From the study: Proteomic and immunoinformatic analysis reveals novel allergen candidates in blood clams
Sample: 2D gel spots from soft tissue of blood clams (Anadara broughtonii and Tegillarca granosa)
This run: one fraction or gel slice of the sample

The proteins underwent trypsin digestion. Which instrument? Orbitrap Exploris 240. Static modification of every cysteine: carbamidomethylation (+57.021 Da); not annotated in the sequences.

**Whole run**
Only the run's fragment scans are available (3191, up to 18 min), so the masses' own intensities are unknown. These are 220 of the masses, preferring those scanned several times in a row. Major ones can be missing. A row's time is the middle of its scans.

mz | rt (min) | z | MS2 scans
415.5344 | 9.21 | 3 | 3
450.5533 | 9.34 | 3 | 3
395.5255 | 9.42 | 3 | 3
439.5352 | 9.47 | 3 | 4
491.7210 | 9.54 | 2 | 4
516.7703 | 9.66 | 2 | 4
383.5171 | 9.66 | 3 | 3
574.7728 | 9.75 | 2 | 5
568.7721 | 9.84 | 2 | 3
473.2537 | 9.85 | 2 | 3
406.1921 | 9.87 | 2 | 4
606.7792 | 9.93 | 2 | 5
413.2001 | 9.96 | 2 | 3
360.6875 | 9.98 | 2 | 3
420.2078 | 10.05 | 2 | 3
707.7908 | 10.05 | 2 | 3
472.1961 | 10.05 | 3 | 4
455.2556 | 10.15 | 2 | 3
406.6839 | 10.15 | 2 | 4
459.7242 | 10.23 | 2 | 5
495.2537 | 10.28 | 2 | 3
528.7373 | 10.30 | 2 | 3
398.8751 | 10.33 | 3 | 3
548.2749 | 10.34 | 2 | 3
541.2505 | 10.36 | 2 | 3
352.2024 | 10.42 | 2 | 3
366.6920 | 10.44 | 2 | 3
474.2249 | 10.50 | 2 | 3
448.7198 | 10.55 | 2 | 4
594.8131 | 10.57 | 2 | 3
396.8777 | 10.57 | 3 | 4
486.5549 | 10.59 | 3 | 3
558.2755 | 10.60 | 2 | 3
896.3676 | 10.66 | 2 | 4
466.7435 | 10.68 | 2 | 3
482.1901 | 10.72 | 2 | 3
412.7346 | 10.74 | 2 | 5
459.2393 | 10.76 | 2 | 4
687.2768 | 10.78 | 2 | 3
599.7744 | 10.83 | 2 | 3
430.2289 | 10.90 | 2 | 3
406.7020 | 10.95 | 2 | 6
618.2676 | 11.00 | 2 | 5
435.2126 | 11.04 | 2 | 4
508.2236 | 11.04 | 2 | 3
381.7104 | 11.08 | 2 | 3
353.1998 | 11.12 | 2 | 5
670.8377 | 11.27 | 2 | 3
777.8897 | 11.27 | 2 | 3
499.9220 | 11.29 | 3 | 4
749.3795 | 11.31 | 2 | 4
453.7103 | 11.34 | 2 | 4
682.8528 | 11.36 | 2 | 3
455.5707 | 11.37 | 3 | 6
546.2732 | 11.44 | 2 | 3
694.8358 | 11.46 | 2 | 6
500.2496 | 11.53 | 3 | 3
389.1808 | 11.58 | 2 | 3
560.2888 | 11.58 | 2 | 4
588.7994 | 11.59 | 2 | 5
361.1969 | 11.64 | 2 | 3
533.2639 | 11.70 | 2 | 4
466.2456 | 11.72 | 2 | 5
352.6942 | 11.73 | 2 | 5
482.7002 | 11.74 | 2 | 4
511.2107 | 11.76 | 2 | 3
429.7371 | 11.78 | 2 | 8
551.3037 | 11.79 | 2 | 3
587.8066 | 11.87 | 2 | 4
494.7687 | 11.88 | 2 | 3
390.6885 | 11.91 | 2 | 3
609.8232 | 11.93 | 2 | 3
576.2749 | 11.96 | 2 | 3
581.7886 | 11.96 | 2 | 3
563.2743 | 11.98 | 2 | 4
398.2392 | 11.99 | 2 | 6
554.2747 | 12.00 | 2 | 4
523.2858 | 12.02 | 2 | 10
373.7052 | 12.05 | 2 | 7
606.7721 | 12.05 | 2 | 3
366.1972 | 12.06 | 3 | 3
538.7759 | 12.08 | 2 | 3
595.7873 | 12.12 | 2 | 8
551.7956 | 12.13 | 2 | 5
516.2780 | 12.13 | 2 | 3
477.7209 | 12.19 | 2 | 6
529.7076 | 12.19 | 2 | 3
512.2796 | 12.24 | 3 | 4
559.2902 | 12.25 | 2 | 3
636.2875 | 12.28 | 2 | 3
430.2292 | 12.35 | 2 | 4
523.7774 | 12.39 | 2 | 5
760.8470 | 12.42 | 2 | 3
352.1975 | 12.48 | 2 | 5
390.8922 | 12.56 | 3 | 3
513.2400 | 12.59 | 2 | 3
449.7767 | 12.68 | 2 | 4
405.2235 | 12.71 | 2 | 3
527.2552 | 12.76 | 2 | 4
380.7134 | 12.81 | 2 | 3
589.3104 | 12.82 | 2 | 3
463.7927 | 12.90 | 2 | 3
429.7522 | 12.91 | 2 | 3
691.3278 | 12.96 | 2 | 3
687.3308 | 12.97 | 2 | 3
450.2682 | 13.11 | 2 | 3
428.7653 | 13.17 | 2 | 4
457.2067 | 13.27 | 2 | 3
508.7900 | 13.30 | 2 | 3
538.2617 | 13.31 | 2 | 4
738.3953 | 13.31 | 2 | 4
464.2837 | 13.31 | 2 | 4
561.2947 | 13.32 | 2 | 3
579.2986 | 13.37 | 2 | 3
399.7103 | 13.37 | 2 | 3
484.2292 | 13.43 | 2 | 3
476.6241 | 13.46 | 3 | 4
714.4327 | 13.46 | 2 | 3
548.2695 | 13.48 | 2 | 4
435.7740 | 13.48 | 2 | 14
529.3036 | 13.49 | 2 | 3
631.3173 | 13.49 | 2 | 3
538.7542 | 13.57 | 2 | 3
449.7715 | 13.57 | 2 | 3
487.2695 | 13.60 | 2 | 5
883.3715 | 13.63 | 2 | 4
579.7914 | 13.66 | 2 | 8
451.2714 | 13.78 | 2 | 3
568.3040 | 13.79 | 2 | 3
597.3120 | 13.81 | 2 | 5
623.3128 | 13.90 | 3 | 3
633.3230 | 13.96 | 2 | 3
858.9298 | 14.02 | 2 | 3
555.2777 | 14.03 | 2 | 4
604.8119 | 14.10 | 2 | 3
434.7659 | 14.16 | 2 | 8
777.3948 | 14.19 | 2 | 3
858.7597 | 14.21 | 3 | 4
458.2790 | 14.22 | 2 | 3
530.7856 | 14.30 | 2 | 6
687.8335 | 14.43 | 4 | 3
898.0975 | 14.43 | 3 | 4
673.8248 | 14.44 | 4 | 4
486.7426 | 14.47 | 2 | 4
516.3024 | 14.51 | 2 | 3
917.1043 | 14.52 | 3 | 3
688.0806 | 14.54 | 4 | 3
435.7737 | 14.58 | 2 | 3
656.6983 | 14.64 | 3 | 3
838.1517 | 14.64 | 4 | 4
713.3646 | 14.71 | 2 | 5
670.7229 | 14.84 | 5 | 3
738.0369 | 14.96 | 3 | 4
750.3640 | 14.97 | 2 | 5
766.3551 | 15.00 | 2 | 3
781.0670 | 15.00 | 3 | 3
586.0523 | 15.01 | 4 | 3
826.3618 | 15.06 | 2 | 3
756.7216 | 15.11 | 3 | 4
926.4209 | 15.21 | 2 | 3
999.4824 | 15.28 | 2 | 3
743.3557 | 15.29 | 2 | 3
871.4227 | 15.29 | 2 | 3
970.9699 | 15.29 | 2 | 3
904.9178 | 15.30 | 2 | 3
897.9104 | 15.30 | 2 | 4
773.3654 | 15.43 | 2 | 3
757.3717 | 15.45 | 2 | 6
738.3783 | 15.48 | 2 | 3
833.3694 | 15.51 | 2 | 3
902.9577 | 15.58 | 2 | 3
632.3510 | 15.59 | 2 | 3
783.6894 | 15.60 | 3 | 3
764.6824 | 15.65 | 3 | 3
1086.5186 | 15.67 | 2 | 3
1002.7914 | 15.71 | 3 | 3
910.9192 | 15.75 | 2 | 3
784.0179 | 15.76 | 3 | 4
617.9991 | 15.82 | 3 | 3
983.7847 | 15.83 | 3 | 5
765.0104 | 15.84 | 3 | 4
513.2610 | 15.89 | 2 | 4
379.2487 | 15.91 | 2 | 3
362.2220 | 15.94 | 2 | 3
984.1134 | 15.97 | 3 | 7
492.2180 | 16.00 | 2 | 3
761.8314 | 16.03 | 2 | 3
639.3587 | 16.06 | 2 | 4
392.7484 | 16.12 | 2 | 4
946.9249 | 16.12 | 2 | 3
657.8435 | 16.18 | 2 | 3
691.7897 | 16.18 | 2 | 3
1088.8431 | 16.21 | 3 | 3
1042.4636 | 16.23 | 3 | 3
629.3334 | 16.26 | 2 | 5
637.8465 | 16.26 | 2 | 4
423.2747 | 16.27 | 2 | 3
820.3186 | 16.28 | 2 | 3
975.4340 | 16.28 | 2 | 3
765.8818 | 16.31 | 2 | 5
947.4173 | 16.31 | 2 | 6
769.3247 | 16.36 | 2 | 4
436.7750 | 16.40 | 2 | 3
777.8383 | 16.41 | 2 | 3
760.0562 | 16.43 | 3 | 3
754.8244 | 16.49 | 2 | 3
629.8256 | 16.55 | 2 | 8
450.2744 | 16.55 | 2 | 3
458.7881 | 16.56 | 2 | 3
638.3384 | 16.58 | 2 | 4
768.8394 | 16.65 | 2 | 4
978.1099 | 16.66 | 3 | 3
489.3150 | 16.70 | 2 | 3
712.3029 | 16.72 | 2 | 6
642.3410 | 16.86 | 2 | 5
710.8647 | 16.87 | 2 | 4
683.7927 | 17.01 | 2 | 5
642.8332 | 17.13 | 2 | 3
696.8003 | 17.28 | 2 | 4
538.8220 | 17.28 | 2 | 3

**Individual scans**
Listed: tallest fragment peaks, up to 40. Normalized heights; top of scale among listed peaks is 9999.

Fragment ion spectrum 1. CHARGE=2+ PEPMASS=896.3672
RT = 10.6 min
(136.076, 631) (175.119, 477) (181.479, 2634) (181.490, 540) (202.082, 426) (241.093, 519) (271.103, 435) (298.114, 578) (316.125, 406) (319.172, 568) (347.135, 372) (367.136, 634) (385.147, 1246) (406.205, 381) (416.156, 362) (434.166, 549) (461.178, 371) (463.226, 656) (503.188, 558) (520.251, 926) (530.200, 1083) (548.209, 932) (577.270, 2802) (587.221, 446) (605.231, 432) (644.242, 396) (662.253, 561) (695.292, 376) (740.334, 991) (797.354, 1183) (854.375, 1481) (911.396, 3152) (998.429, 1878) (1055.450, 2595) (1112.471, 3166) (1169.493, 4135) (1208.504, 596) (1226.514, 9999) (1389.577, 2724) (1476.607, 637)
Likeliest peptide: GGSGGSYGGGGSGGGYGGGSGSR
Estimated probability: 0.99
Peaks accounted for: 1226.51 = y16 | 1169.49 = y15 | 1112.47 = y14 | 911.40 = y11 | 577.27 = y7 | 1389.58 = y17 | 1055.45 = y13 | 998.43 = y12 | 854.38 = y10 | 385.15 = b6-H2O | 797.35 = y9 | 740.33 = y8 | 548.21 = b7-H2O | 520.25 = y6 | 463.23 = y5 | 1476.61 = y18 | 136.08 = immonium Y | 1208.50 = y16-H2O | 298.11 = b5-H2O | 319.17 = y3 | 662.25 = b9-H2O | 241.09 = b4-H2O | 175.12 = y1 | 605.23 = b8-H2O | 202.08 = b3 | 316.13 = b5 | 406.21 = y4 | 695.29 = y17^2+

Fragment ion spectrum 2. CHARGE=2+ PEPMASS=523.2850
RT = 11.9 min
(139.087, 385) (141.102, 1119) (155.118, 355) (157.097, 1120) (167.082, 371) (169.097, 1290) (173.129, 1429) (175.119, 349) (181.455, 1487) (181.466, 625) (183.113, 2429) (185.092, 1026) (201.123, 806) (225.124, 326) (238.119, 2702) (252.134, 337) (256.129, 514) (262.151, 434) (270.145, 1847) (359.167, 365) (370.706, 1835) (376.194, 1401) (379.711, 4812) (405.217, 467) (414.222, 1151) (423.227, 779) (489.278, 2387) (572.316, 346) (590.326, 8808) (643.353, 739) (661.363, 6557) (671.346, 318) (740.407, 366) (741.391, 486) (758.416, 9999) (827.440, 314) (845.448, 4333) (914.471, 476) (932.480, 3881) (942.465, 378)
Likeliest peptide: LSSPATLNSR
Estimated probability: 0.99
Peaks accounted for: 758.42 = y7 | 590.33 = y5 | 661.36 = y6 | 379.71 = y7^2+ | 845.45 = y8 | 932.48 = y9 | 238.12 = int. SPA-H2O | 183.11 = b2-H2O | 489.28 = y4 | 270.15 = b3-H2O | 370.71 = y7-H2O^2+ | 173.13 = a2 | 376.19 = y3 | 169.10 = int. PA | 414.22 = y8-H2O^2+ | 157.10 = int. SP-CO | 141.10 = int. PA-CO | 185.09 = int. SP | 201.12 = b2 | 423.23 = y8^2+ | 643.35 = y6-H2O | 256.13 = int. SPA | 741.39 = y7-NH3 | 914.47 = y9-H2O | 262.15 = y2 | 167.08 = int. SP-H2O | 740.41 = y7-H2O | 359.17 = y3-NH3 | 175.12 = y1 | 572.32 = y5-H2O | 827.44 = y8-H2O

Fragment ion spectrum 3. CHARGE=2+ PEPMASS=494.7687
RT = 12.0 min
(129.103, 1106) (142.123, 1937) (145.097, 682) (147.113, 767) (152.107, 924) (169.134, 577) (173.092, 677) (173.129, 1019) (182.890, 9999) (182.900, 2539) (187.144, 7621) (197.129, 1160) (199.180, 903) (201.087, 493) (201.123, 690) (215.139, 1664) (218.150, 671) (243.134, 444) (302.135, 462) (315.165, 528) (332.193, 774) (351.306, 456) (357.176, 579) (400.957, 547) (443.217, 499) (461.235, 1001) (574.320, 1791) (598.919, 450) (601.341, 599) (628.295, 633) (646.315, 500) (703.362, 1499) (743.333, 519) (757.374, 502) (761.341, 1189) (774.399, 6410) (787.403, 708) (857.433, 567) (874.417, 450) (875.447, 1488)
Likeliest peptide: LTAEIENAK
Estimated probability: 0.99
Peaks accounted for: 187.14 = a2 | 774.40 = y7 | 574.32 = y5 | 215.14 = b2 | 703.36 = y6 | 875.45 = y8 | 197.13 = b2-H2O | 129.10 = y1-H2O | 461.24 = y4 | 332.19 = y3 | 147.11 = y1 | 201.12 = y2-NH3 | 145.10 = int. TA-CO | 173.09 = int. TA | 218.15 = y2 | 357.18 = int. IEN | 857.43 = y8-H2O | 315.17 = y3-NH3 | 757.37 = y7-NH3 | 443.22 = int. AEIE | 201.09 = int. AE | 302.14 = int. TAE | 243.13 = int. EI

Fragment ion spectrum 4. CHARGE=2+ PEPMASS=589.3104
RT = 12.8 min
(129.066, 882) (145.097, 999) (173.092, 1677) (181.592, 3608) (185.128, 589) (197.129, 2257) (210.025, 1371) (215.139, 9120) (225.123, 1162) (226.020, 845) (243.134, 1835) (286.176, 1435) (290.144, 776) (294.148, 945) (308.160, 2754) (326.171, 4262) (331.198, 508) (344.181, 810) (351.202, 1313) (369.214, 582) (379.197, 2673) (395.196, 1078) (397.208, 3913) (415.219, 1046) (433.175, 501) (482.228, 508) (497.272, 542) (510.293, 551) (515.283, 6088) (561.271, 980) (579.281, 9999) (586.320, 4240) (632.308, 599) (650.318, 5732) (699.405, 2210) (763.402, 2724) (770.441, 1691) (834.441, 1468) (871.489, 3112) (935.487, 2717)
Likeliest peptide: EITALAPSTM[+15.9949]K
Estimated probability: 0.99
Peaks accounted for: 579.28 = y5 | 215.14 = a2 | 515.28 = y5-CH4SO | 650.32 = y6 | 326.17 = b3-H2O | 586.32 = y6-CH4SO | 397.21 = b4-H2O | 871.49 = y9-CH4SO | 763.40 = y7 | 935.49 = y9 | 699.41 = y7-CH4SO | 243.13 = b2 | 770.44 = y8-CH4SO | 173.09 = int. TA | 834.44 = y8 | 286.18 = int. ITA | 225.12 = b2-H2O | 395.20 = y3 | 415.22 = b4 | 145.10 = int. TA-CO | 561.27 = y5-H2O | 294.15 = y2 | 344.18 = b3 | 290.14 = y5^2+ | 632.31 = y6-H2O | 185.13 = int. AL | 369.21 = int. LAPS | 510.29 = b5-H2O | 482.23 = y4 | 331.20 = y3-CH4SO | 433.18 = int. PSTM[+15.9949]

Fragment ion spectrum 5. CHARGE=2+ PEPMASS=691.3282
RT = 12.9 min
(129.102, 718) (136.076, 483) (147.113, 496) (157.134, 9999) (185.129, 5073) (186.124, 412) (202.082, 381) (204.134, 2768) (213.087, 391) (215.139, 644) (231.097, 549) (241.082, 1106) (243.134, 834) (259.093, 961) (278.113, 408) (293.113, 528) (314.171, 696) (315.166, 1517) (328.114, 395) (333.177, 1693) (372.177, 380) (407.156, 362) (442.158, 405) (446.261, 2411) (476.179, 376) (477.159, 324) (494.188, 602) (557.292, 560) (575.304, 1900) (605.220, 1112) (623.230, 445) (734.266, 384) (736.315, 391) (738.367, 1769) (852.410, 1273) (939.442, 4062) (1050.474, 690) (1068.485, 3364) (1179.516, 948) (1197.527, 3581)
Likeliest peptide: ALEESNYELEGK
Estimated probability: 0.99
Peaks accounted for: 157.13 = a2 | 185.13 = b2 | 939.44 = y8 | 1197.53 = y10 | 1068.49 = y9 | 204.13 = y2 | 446.26 = y4 | 575.30 = y5 | 738.37 = y6 | 333.18 = y3 | 315.17 = y3-H2O | 852.41 = y7 | 241.08 = int. EE-H2O | 259.09 = int. EE | 1179.52 = y10-H2O | 243.13 = int. LE | 129.10 = y1-H2O | 314.17 = b3 | 1050.47 = y9-H2O | 215.14 = int. LE-CO | 494.19 = int. ESNY | 557.29 = y5-H2O | 231.10 = int. EE-CO | 293.11 = int. YE | 147.11 = y1 | 136.08 = immonium Y | 186.12 = y2-H2O | 278.11 = int. NY | 202.08 = int. SN | 372.18 = int. LEE | 407.16 = int. NYE

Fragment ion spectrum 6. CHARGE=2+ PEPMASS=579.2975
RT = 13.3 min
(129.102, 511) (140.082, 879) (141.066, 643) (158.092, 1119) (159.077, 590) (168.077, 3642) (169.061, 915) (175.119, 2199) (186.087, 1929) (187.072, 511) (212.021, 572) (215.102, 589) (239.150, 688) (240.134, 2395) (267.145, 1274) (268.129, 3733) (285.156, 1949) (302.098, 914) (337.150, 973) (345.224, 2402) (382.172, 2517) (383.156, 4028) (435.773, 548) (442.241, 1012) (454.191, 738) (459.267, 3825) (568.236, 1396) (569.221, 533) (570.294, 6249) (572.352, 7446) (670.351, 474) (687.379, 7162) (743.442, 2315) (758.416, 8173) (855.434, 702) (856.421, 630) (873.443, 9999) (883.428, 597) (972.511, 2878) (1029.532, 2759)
Likeliest peptide: QGVDADINGLR
Estimated probability: 0.99
Peaks accounted for: 873.44 = y8 | 758.42 = y7 | 572.35 = y5 | 687.38 = y6 | 570.29 = parent-H2O^2+ | 383.16 = b4-NH3 | 459.27 = y4 | 268.13 = b3-NH3 | 168.08 = b2-H2O | 972.51 = y9 | 1029.53 = y10 | 382.17 = b4-H2O | 345.22 = y3 | 175.12 = y1 | 285.16 = b3 | 186.09 = b2 | 568.24 = b6-H2O | 267.15 = b3-H2O | 158.09 = a2 | 442.24 = y4-NH3 | 169.06 = b2-NH3 | 302.10 = int. DAD | 454.19 = b5-NH3 | 855.43 = y8-H2O | 856.42 = y8-NH3 | 159.08 = int. DA-CO | 215.10 = int. VD | 569.22 = b6-NH3 | 187.07 = int. DA | 670.35 = y6-NH3

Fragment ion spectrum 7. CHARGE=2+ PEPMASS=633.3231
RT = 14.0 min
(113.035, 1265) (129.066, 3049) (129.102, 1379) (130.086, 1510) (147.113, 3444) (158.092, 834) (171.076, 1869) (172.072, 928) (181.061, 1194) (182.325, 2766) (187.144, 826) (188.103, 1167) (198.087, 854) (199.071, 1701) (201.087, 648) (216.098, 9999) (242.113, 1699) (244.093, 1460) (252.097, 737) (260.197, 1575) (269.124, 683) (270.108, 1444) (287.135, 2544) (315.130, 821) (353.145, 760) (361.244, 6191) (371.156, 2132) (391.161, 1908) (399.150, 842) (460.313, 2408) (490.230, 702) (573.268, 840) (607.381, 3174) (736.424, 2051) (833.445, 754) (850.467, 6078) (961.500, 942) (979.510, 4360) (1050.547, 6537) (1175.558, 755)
Likeliest peptide: TNAENEFVTIK
Estimated probability: 0.99
Peaks accounted for: 216.10 = b2 | 1050.55 = y9 | 361.24 = y3 | 850.47 = y7 | 979.51 = y8 | 147.11 = y1 | 607.38 = y5 | 287.14 = b3 | 460.31 = y4 | 736.42 = y6 | 391.16 = int. NEF | 199.07 = b2-NH3 | 260.20 = y2 | 130.09 = y1-NH3 | 244.09 = int. EN | 270.11 = b3-NH3 | 129.10 = y1-H2O | 188.10 = a2 | 961.50 = y8-H2O | 198.09 = b2-H2O | 399.15 = b4-NH3 | 315.13 = int. NAE | 833.45 = y7-NH3 | 490.23 = int. NEFV | 269.12 = b3-H2O | 201.09 = int. AE

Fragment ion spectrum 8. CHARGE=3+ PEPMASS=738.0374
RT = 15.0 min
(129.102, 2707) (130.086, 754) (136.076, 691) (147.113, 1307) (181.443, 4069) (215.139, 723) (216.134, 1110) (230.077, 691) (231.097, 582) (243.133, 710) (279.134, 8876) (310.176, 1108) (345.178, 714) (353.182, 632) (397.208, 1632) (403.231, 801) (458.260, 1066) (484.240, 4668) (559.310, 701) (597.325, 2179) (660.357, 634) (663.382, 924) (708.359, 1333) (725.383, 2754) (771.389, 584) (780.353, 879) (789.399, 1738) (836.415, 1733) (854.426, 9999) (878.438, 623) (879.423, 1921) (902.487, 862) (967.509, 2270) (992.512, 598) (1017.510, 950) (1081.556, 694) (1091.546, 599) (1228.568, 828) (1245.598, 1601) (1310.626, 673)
Likeliest peptide: SKELTTEIDNNIEQISSYK
Estimated probability: 0.99
Peaks accounted for: 854.43 = y7 | 484.24 = y4 | 725.38 = y6 | 129.10 = y1-H2O | 967.51 = y8 | 597.33 = y5 | 789.40 = b7 | 836.42 = y7-H2O | 397.21 = y3 | 1245.60 = b11 | 708.36 = y6-NH3 | 147.11 = y1 | 216.13 = b2 | 310.18 = y2 | 458.26 = b4 | 1017.51 = b9 | 902.49 = b8 | 1228.57 = b11-NH3 | 130.09 = y1-NH3 | 215.14 = int. LT | 345.18 = b3 | 243.13 = int. EL | 559.31 = b5 | 1081.56 = y9 | 136.08 = immonium Y | 230.08 = int. DN | 1310.63 = y11 | 660.36 = b6 | 771.39 = b7-H2O | 231.10 = int. TE

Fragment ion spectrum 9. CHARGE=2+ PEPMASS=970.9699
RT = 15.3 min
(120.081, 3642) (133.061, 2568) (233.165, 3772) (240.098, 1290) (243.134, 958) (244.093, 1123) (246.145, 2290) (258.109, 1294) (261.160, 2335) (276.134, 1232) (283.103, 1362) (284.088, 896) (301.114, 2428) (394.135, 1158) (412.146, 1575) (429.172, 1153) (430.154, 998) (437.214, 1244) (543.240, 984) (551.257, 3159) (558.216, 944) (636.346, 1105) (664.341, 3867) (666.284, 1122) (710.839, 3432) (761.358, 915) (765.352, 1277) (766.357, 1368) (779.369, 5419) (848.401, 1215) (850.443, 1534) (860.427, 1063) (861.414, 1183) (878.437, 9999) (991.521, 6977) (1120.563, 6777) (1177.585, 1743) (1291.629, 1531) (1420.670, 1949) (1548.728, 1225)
Likeliest peptide: LGEHNIDVLEGNEQFIN
Estimated probability: 0.99
Peaks accounted for: 878.44 = b8 | 991.52 = b9 | 1120.56 = b10 | 779.37 = b7 | 664.34 = b6 | 233.17 = int. FI-CO | 120.08 = immonium F | 710.84 = b13^2+ | 551.26 = b5 | 133.06 = y1 | 301.11 = int. EGN | 261.16 = int. FI | 246.15 = y2 | 1420.67 = b13 | 1177.59 = b11 | 850.44 = a8 | 1291.63 = b12 | 766.36 = b14-NH3^2+ | 283.10 = int. EGN-H2O | 258.11 = int. EQ | 240.10 = int. EQ-H2O | 437.21 = b4 | 276.13 = int. QF | 1548.73 = b14 | 848.40 = b15^2+ | 861.41 = b8-NH3 | 429.17 = int. GNEQ | 244.09 = int. NE | 636.35 = a6 | 860.43 = b8-H2O | 430.15 = int. EGNE | 243.13 = int. LE | 761.36 = b7-H2O

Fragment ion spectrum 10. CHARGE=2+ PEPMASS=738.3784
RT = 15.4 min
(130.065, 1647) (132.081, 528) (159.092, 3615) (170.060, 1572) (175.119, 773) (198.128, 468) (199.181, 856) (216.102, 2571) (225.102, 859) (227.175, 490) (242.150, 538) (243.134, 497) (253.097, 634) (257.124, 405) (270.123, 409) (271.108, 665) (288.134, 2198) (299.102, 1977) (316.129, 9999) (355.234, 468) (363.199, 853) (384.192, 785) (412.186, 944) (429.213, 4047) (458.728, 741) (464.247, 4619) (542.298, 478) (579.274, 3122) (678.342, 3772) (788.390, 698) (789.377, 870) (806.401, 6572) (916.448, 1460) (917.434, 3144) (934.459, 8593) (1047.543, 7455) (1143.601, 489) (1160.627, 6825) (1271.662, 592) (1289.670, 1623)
Likeliest peptide: WELLQQVDTSTR
Estimated probability: 0.99
Peaks accounted for: 316.13 = b2 | 934.46 = y8 | 1047.54 = y9 | 1160.63 = y10 | 806.40 = y7 | 464.25 = y4 | 429.21 = b3 | 678.34 = y6 | 159.09 = immonium W | 917.43 = y8-NH3 | 579.27 = y5 | 288.13 = a2 | 1289.67 = y11 | 916.45 = y8-H2O | 789.38 = y7-NH3 | 199.18 = int. LL-CO | 363.20 = y3 | 175.12 = y1 | 458.73 = y8-H2O^2+ | 788.39 = y7-H2O | 1271.66 = y11-H2O | 242.15 = int. LQ | 243.13 = int. EL | 227.18 = int. LL | 1143.60 = y10-NH3 | 542.30 = b4 | 355.23 = int. LLQ | 257.12 = int. QQ

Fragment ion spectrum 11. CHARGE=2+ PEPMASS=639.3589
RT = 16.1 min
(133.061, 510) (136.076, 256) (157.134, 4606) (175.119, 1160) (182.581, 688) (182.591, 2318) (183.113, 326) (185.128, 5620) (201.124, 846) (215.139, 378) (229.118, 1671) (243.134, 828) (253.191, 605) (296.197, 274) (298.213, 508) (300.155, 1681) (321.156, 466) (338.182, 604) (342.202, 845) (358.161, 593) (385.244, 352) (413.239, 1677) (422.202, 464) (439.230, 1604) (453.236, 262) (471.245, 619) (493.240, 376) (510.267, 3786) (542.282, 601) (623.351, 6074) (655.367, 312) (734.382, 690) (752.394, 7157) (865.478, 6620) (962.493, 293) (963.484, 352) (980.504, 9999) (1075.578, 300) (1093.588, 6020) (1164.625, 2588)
Likeliest peptide: LALDIEIATYR
Estimated probability: 0.50
Close rivals: LALDLEIATYR (0.50)
Peaks accounted for under the best match: 980.50 = y8 | 752.39 = y6 | 865.48 = y7 | 623.35 = y5 | 1093.59 = y9 | 185.13 = b2 | 157.13 = a2 | 510.27 = y4 | 1164.63 = y10 | 300.16 = int. ALD | 413.24 = b4 | 229.12 = int. LD | 439.23 = y3 | 175.12 = y1 | 201.12 = int. LD-CO | 342.20 = int. LDI | 243.13 = int. IE | 734.38 = y6-H2O | 471.25 = int. LDIE | 338.18 = y2 | 358.16 = int. DIE | 298.21 = b3 | 321.16 = y2-NH3 | 422.20 = y3-NH3 | 215.14 = int. IE-CO | 493.24 = y4-NH3 | 385.24 = a4 | 963.48 = y8-NH3 | 655.37 = b6 | 1075.58 = y9-H2O | 962.49 = y8-H2O | 136.08 = immonium Y

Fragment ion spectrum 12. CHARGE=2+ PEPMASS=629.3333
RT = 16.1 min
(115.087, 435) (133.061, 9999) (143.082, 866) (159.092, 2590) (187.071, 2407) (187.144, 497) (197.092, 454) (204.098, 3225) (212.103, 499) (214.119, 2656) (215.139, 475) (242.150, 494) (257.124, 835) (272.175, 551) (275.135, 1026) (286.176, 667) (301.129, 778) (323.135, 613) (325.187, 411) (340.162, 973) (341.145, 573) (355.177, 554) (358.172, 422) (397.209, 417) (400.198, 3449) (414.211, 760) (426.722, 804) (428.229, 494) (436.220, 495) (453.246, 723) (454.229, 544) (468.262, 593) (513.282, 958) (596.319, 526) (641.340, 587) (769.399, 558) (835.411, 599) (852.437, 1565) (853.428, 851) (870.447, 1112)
Likeliest peptide: VNWIQQTIAAN
Estimated probability: 0.99
Peaks accounted for: 133.06 = y1 | 400.20 = b3 | 204.10 = y2 | 214.12 = b2 | 159.09 = immonium W | 187.07 = y2-NH3 | 852.44 = b7-H2O | 870.45 = b7 | 275.14 = y3 | 340.16 = int. QQT-H2O | 513.28 = b4 | 143.08 = int. AA | 853.43 = b7-NH3 | 257.12 = y3-H2O | 301.13 = int. NW | 414.21 = int. NWI | 286.18 = int. TIA | 641.34 = b5 | 769.40 = b6 | 187.14 = int. TI-CO | 242.15 = int. IQ | 428.23 = int. WIQ | 215.14 = int. TI | 197.09 = b2-NH3 | 115.09 = int. AA-CO | 358.17 = int. QQT

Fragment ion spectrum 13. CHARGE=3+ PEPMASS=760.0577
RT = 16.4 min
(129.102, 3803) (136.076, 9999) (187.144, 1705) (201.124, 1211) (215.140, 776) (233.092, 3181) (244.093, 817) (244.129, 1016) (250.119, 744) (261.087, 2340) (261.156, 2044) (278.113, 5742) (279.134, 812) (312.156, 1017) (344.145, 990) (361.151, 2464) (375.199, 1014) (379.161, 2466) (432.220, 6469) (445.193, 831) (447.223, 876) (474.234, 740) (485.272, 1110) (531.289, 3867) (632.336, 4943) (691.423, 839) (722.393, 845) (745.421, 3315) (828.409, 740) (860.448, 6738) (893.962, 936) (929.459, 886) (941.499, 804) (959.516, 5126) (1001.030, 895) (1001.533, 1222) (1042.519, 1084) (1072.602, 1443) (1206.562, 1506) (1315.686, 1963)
Likeliest peptide: YNTIDDLKDQIVDLTVGNNK
Estimated probability: 0.99
Peaks accounted for: 136.08 = immonium Y | 860.45 = y8 | 432.22 = y4 | 278.11 = b2 | 959.52 = y9 | 632.34 = y6 | 531.29 = y5 | 129.10 = y1-H2O | 745.42 = y7 | 379.16 = b3 | 361.15 = b3-H2O | 261.09 = b2-NH3 | 261.16 = y2 | 1315.69 = y12 | 187.14 = int. TI-CO | 1206.56 = b10 | 1072.60 = y10 | 1001.53 = y18^2+ 13C | 201.12 = int. TV | 485.27 = int. LKDQ | 244.13 = y2-NH3 | 375.20 = y3 | 344.15 = int. IDD | 893.96 = y16^2+ | 1001.03 = y18^2+ | 722.39 = y13^2+ | 445.19 = int. TIDD | 244.09 = int. DQ | 941.50 = y9-H2O | 215.14 = int. TI | 250.12 = a2 | 474.23 = b4-H2O

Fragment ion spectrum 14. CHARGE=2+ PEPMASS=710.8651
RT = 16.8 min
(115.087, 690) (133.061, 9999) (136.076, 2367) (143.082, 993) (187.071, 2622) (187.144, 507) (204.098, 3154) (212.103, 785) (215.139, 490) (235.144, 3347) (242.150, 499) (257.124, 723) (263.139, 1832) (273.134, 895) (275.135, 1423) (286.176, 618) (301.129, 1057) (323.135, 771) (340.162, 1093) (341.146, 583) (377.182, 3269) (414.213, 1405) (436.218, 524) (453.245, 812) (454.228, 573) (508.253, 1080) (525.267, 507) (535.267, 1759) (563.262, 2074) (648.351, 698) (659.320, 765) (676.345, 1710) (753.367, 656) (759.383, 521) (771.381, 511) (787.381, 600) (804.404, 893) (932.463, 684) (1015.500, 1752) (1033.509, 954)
Against scan 12, this peptide measures about 163.06 Da heavier. Shared peaks include scan 12's y1, y2 and y3. Shifted by that mass: that scan's b2 to 377.18 (b3 here), b3 to 563.26 (b4 here), b4 to 676.35 (b5 here), b5 to 804.40 (b6 here), b6 to 932.46 (b7 here).
Likeliest peptide: YVNWIQQTIAAN
Estimated probability: 0.99
Peaks accounted for: 133.06 = y1 | 235.14 = a2 | 377.18 = b3 | 204.10 = y2 | 187.07 = y2-NH3 | 136.08 = immonium Y | 563.26 = b4 | 263.14 = b2 | 535.27 = a4 | 1015.50 = b8-H2O | 676.35 = b5 | 275.14 = y3 | 414.21 = int. NWI | 301.13 = int. NW | 143.08 = int. AA | 1033.51 = b8 | 273.13 = int. NW-CO | 804.40 = b6 | 659.32 = b5-NH3 | 257.12 = y3-H2O | 648.35 = a5 | 115.09 = int. AA-CO | 932.46 = b7 | 286.18 = int. TIA | 787.38 = b6-NH3 | 187.14 = int. TI-CO | 242.15 = int. IQ | 215.14 = int. TI

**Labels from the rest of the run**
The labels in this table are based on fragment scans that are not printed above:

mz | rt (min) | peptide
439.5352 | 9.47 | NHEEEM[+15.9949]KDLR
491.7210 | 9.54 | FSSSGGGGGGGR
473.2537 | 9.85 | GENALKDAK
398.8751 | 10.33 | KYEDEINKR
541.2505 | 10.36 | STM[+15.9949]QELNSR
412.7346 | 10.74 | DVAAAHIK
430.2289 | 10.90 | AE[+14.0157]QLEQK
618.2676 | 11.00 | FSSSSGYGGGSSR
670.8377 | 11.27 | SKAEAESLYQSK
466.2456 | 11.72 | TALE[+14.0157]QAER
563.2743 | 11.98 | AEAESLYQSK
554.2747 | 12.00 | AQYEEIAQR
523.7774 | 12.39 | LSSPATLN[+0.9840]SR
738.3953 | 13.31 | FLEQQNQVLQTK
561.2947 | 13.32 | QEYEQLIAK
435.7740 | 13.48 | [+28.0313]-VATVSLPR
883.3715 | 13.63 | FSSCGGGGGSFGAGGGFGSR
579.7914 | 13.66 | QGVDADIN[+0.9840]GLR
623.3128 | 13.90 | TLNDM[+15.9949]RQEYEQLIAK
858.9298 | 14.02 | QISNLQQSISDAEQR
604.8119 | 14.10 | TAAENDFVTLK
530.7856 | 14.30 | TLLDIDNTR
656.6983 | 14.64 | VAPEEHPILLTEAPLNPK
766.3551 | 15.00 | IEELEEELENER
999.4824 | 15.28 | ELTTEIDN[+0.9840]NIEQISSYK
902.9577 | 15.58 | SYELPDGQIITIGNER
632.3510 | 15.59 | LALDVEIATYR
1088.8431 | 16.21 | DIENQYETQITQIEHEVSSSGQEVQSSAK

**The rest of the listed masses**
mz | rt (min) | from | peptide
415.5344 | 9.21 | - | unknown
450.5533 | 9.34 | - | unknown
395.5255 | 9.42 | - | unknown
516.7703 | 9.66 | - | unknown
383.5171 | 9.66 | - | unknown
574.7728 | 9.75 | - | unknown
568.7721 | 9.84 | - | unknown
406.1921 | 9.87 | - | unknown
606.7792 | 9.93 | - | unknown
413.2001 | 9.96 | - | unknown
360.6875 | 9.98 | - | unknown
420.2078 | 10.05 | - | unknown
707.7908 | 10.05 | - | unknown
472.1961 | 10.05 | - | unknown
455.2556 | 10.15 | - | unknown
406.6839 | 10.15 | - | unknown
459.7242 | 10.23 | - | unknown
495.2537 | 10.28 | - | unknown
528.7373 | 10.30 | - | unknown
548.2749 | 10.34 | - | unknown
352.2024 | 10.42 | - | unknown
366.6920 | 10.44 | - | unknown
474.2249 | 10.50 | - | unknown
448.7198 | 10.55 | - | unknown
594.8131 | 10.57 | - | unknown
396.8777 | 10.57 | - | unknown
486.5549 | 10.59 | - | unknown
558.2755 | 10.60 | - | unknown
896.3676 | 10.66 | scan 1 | GGSGGSYGGGGSGGGYGGGSGSR
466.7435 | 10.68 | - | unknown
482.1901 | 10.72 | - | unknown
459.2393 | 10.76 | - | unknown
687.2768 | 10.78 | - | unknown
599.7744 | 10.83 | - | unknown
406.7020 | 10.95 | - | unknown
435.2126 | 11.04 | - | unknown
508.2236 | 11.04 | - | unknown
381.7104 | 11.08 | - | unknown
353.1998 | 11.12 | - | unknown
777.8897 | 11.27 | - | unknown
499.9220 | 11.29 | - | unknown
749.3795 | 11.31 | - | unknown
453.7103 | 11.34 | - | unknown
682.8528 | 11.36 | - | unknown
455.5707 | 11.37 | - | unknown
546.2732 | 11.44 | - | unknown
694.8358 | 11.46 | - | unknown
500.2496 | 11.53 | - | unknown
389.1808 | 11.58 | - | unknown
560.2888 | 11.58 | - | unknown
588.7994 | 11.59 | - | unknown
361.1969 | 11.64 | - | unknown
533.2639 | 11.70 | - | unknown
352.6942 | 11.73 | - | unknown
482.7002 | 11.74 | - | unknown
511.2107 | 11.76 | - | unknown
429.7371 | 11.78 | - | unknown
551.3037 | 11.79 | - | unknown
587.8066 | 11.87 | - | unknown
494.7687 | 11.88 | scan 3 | LTAEIENAK
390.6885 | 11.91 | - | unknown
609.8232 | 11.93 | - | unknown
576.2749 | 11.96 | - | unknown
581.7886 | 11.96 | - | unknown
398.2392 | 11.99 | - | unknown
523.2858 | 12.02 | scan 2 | LSSPATLNSR
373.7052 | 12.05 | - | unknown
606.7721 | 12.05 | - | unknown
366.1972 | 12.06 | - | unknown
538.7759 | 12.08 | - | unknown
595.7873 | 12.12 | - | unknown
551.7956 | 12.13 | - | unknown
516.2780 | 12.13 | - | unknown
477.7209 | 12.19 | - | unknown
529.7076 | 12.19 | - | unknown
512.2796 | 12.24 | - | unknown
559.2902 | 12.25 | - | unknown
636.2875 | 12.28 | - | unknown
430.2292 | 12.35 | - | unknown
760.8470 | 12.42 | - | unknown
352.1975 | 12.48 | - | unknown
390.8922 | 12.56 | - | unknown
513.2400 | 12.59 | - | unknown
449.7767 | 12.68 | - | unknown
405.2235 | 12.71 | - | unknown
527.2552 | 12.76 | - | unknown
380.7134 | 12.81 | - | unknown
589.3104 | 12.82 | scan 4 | EITALAPSTM[+15.9949]K
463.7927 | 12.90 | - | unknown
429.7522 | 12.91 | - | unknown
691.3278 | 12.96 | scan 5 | ALEESNYELEGK
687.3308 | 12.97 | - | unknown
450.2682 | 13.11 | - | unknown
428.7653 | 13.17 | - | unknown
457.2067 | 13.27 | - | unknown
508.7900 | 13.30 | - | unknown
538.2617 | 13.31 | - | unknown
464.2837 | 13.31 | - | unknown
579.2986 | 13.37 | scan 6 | QGVDADINGLR
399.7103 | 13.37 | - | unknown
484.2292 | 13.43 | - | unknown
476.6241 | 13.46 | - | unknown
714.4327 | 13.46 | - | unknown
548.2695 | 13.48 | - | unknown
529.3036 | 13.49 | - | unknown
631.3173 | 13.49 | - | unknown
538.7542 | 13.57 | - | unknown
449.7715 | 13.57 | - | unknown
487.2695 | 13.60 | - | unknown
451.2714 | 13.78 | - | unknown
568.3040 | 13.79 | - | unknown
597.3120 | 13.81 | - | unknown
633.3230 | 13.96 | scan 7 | TNAENEFVTIK
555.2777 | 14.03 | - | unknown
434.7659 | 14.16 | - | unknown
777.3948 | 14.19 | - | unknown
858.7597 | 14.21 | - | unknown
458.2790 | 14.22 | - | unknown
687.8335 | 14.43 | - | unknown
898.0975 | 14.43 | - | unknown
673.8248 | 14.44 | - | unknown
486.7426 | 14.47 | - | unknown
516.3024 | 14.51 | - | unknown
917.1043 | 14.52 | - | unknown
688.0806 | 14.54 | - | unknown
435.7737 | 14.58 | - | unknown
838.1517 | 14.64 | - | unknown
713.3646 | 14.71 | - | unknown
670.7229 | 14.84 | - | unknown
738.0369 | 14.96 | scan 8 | SKELTTEIDNNIEQISSYK
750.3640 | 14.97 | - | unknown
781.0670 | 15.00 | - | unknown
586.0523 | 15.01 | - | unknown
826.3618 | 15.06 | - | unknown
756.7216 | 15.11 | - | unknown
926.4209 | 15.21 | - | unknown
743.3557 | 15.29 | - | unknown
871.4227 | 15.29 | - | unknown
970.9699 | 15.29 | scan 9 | LGEHNIDVLEGNEQFIN
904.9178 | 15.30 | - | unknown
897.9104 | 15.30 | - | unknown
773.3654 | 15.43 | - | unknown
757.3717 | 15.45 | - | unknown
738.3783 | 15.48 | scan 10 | WELLQQVDTSTR
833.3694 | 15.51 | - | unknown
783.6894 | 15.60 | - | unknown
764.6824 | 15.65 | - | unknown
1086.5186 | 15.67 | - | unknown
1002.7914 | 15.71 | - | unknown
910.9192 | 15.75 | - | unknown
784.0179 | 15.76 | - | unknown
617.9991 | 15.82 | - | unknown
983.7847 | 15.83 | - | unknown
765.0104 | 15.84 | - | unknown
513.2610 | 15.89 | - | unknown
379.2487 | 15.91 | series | probably a PEG-type polymer or detergent, one of a series with steps of C2H4O
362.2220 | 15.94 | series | probably a PEG-type polymer or detergent, one of a series with steps of C2H4O
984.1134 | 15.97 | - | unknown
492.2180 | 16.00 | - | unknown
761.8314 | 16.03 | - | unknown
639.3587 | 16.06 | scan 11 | LALDIEIATYR (I or L uncertain)
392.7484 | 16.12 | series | probably a PEG-type polymer or detergent, one of a series with steps of C2H4O
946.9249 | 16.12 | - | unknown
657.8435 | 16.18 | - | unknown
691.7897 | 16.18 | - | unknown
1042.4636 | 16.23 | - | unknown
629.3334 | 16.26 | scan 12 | VNWIQQTIAAN
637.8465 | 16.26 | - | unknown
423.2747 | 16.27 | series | probably a PEG-type polymer or detergent, one of a series with steps of C2H4O
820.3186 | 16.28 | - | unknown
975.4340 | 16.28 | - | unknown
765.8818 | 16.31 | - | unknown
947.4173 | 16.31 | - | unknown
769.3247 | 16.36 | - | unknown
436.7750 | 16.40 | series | probably a PEG-type polymer or detergent, one of a series with steps of C2H4O
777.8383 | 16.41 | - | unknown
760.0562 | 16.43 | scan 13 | YNTIDDLKDQIVDLTVGNNK
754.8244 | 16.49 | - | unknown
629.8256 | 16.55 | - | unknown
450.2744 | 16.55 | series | probably a PEG-type polymer or detergent, one of a series with steps of C2H4O
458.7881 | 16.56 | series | probably a PEG-type polymer or detergent, one of a series with steps of C2H4O
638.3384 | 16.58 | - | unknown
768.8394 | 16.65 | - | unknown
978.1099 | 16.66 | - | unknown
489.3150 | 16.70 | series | probably a PEG-type polymer or detergent, one of a series with steps of C2H4O
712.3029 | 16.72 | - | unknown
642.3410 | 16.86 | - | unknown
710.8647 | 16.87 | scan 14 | YVNWIQQTIAAN
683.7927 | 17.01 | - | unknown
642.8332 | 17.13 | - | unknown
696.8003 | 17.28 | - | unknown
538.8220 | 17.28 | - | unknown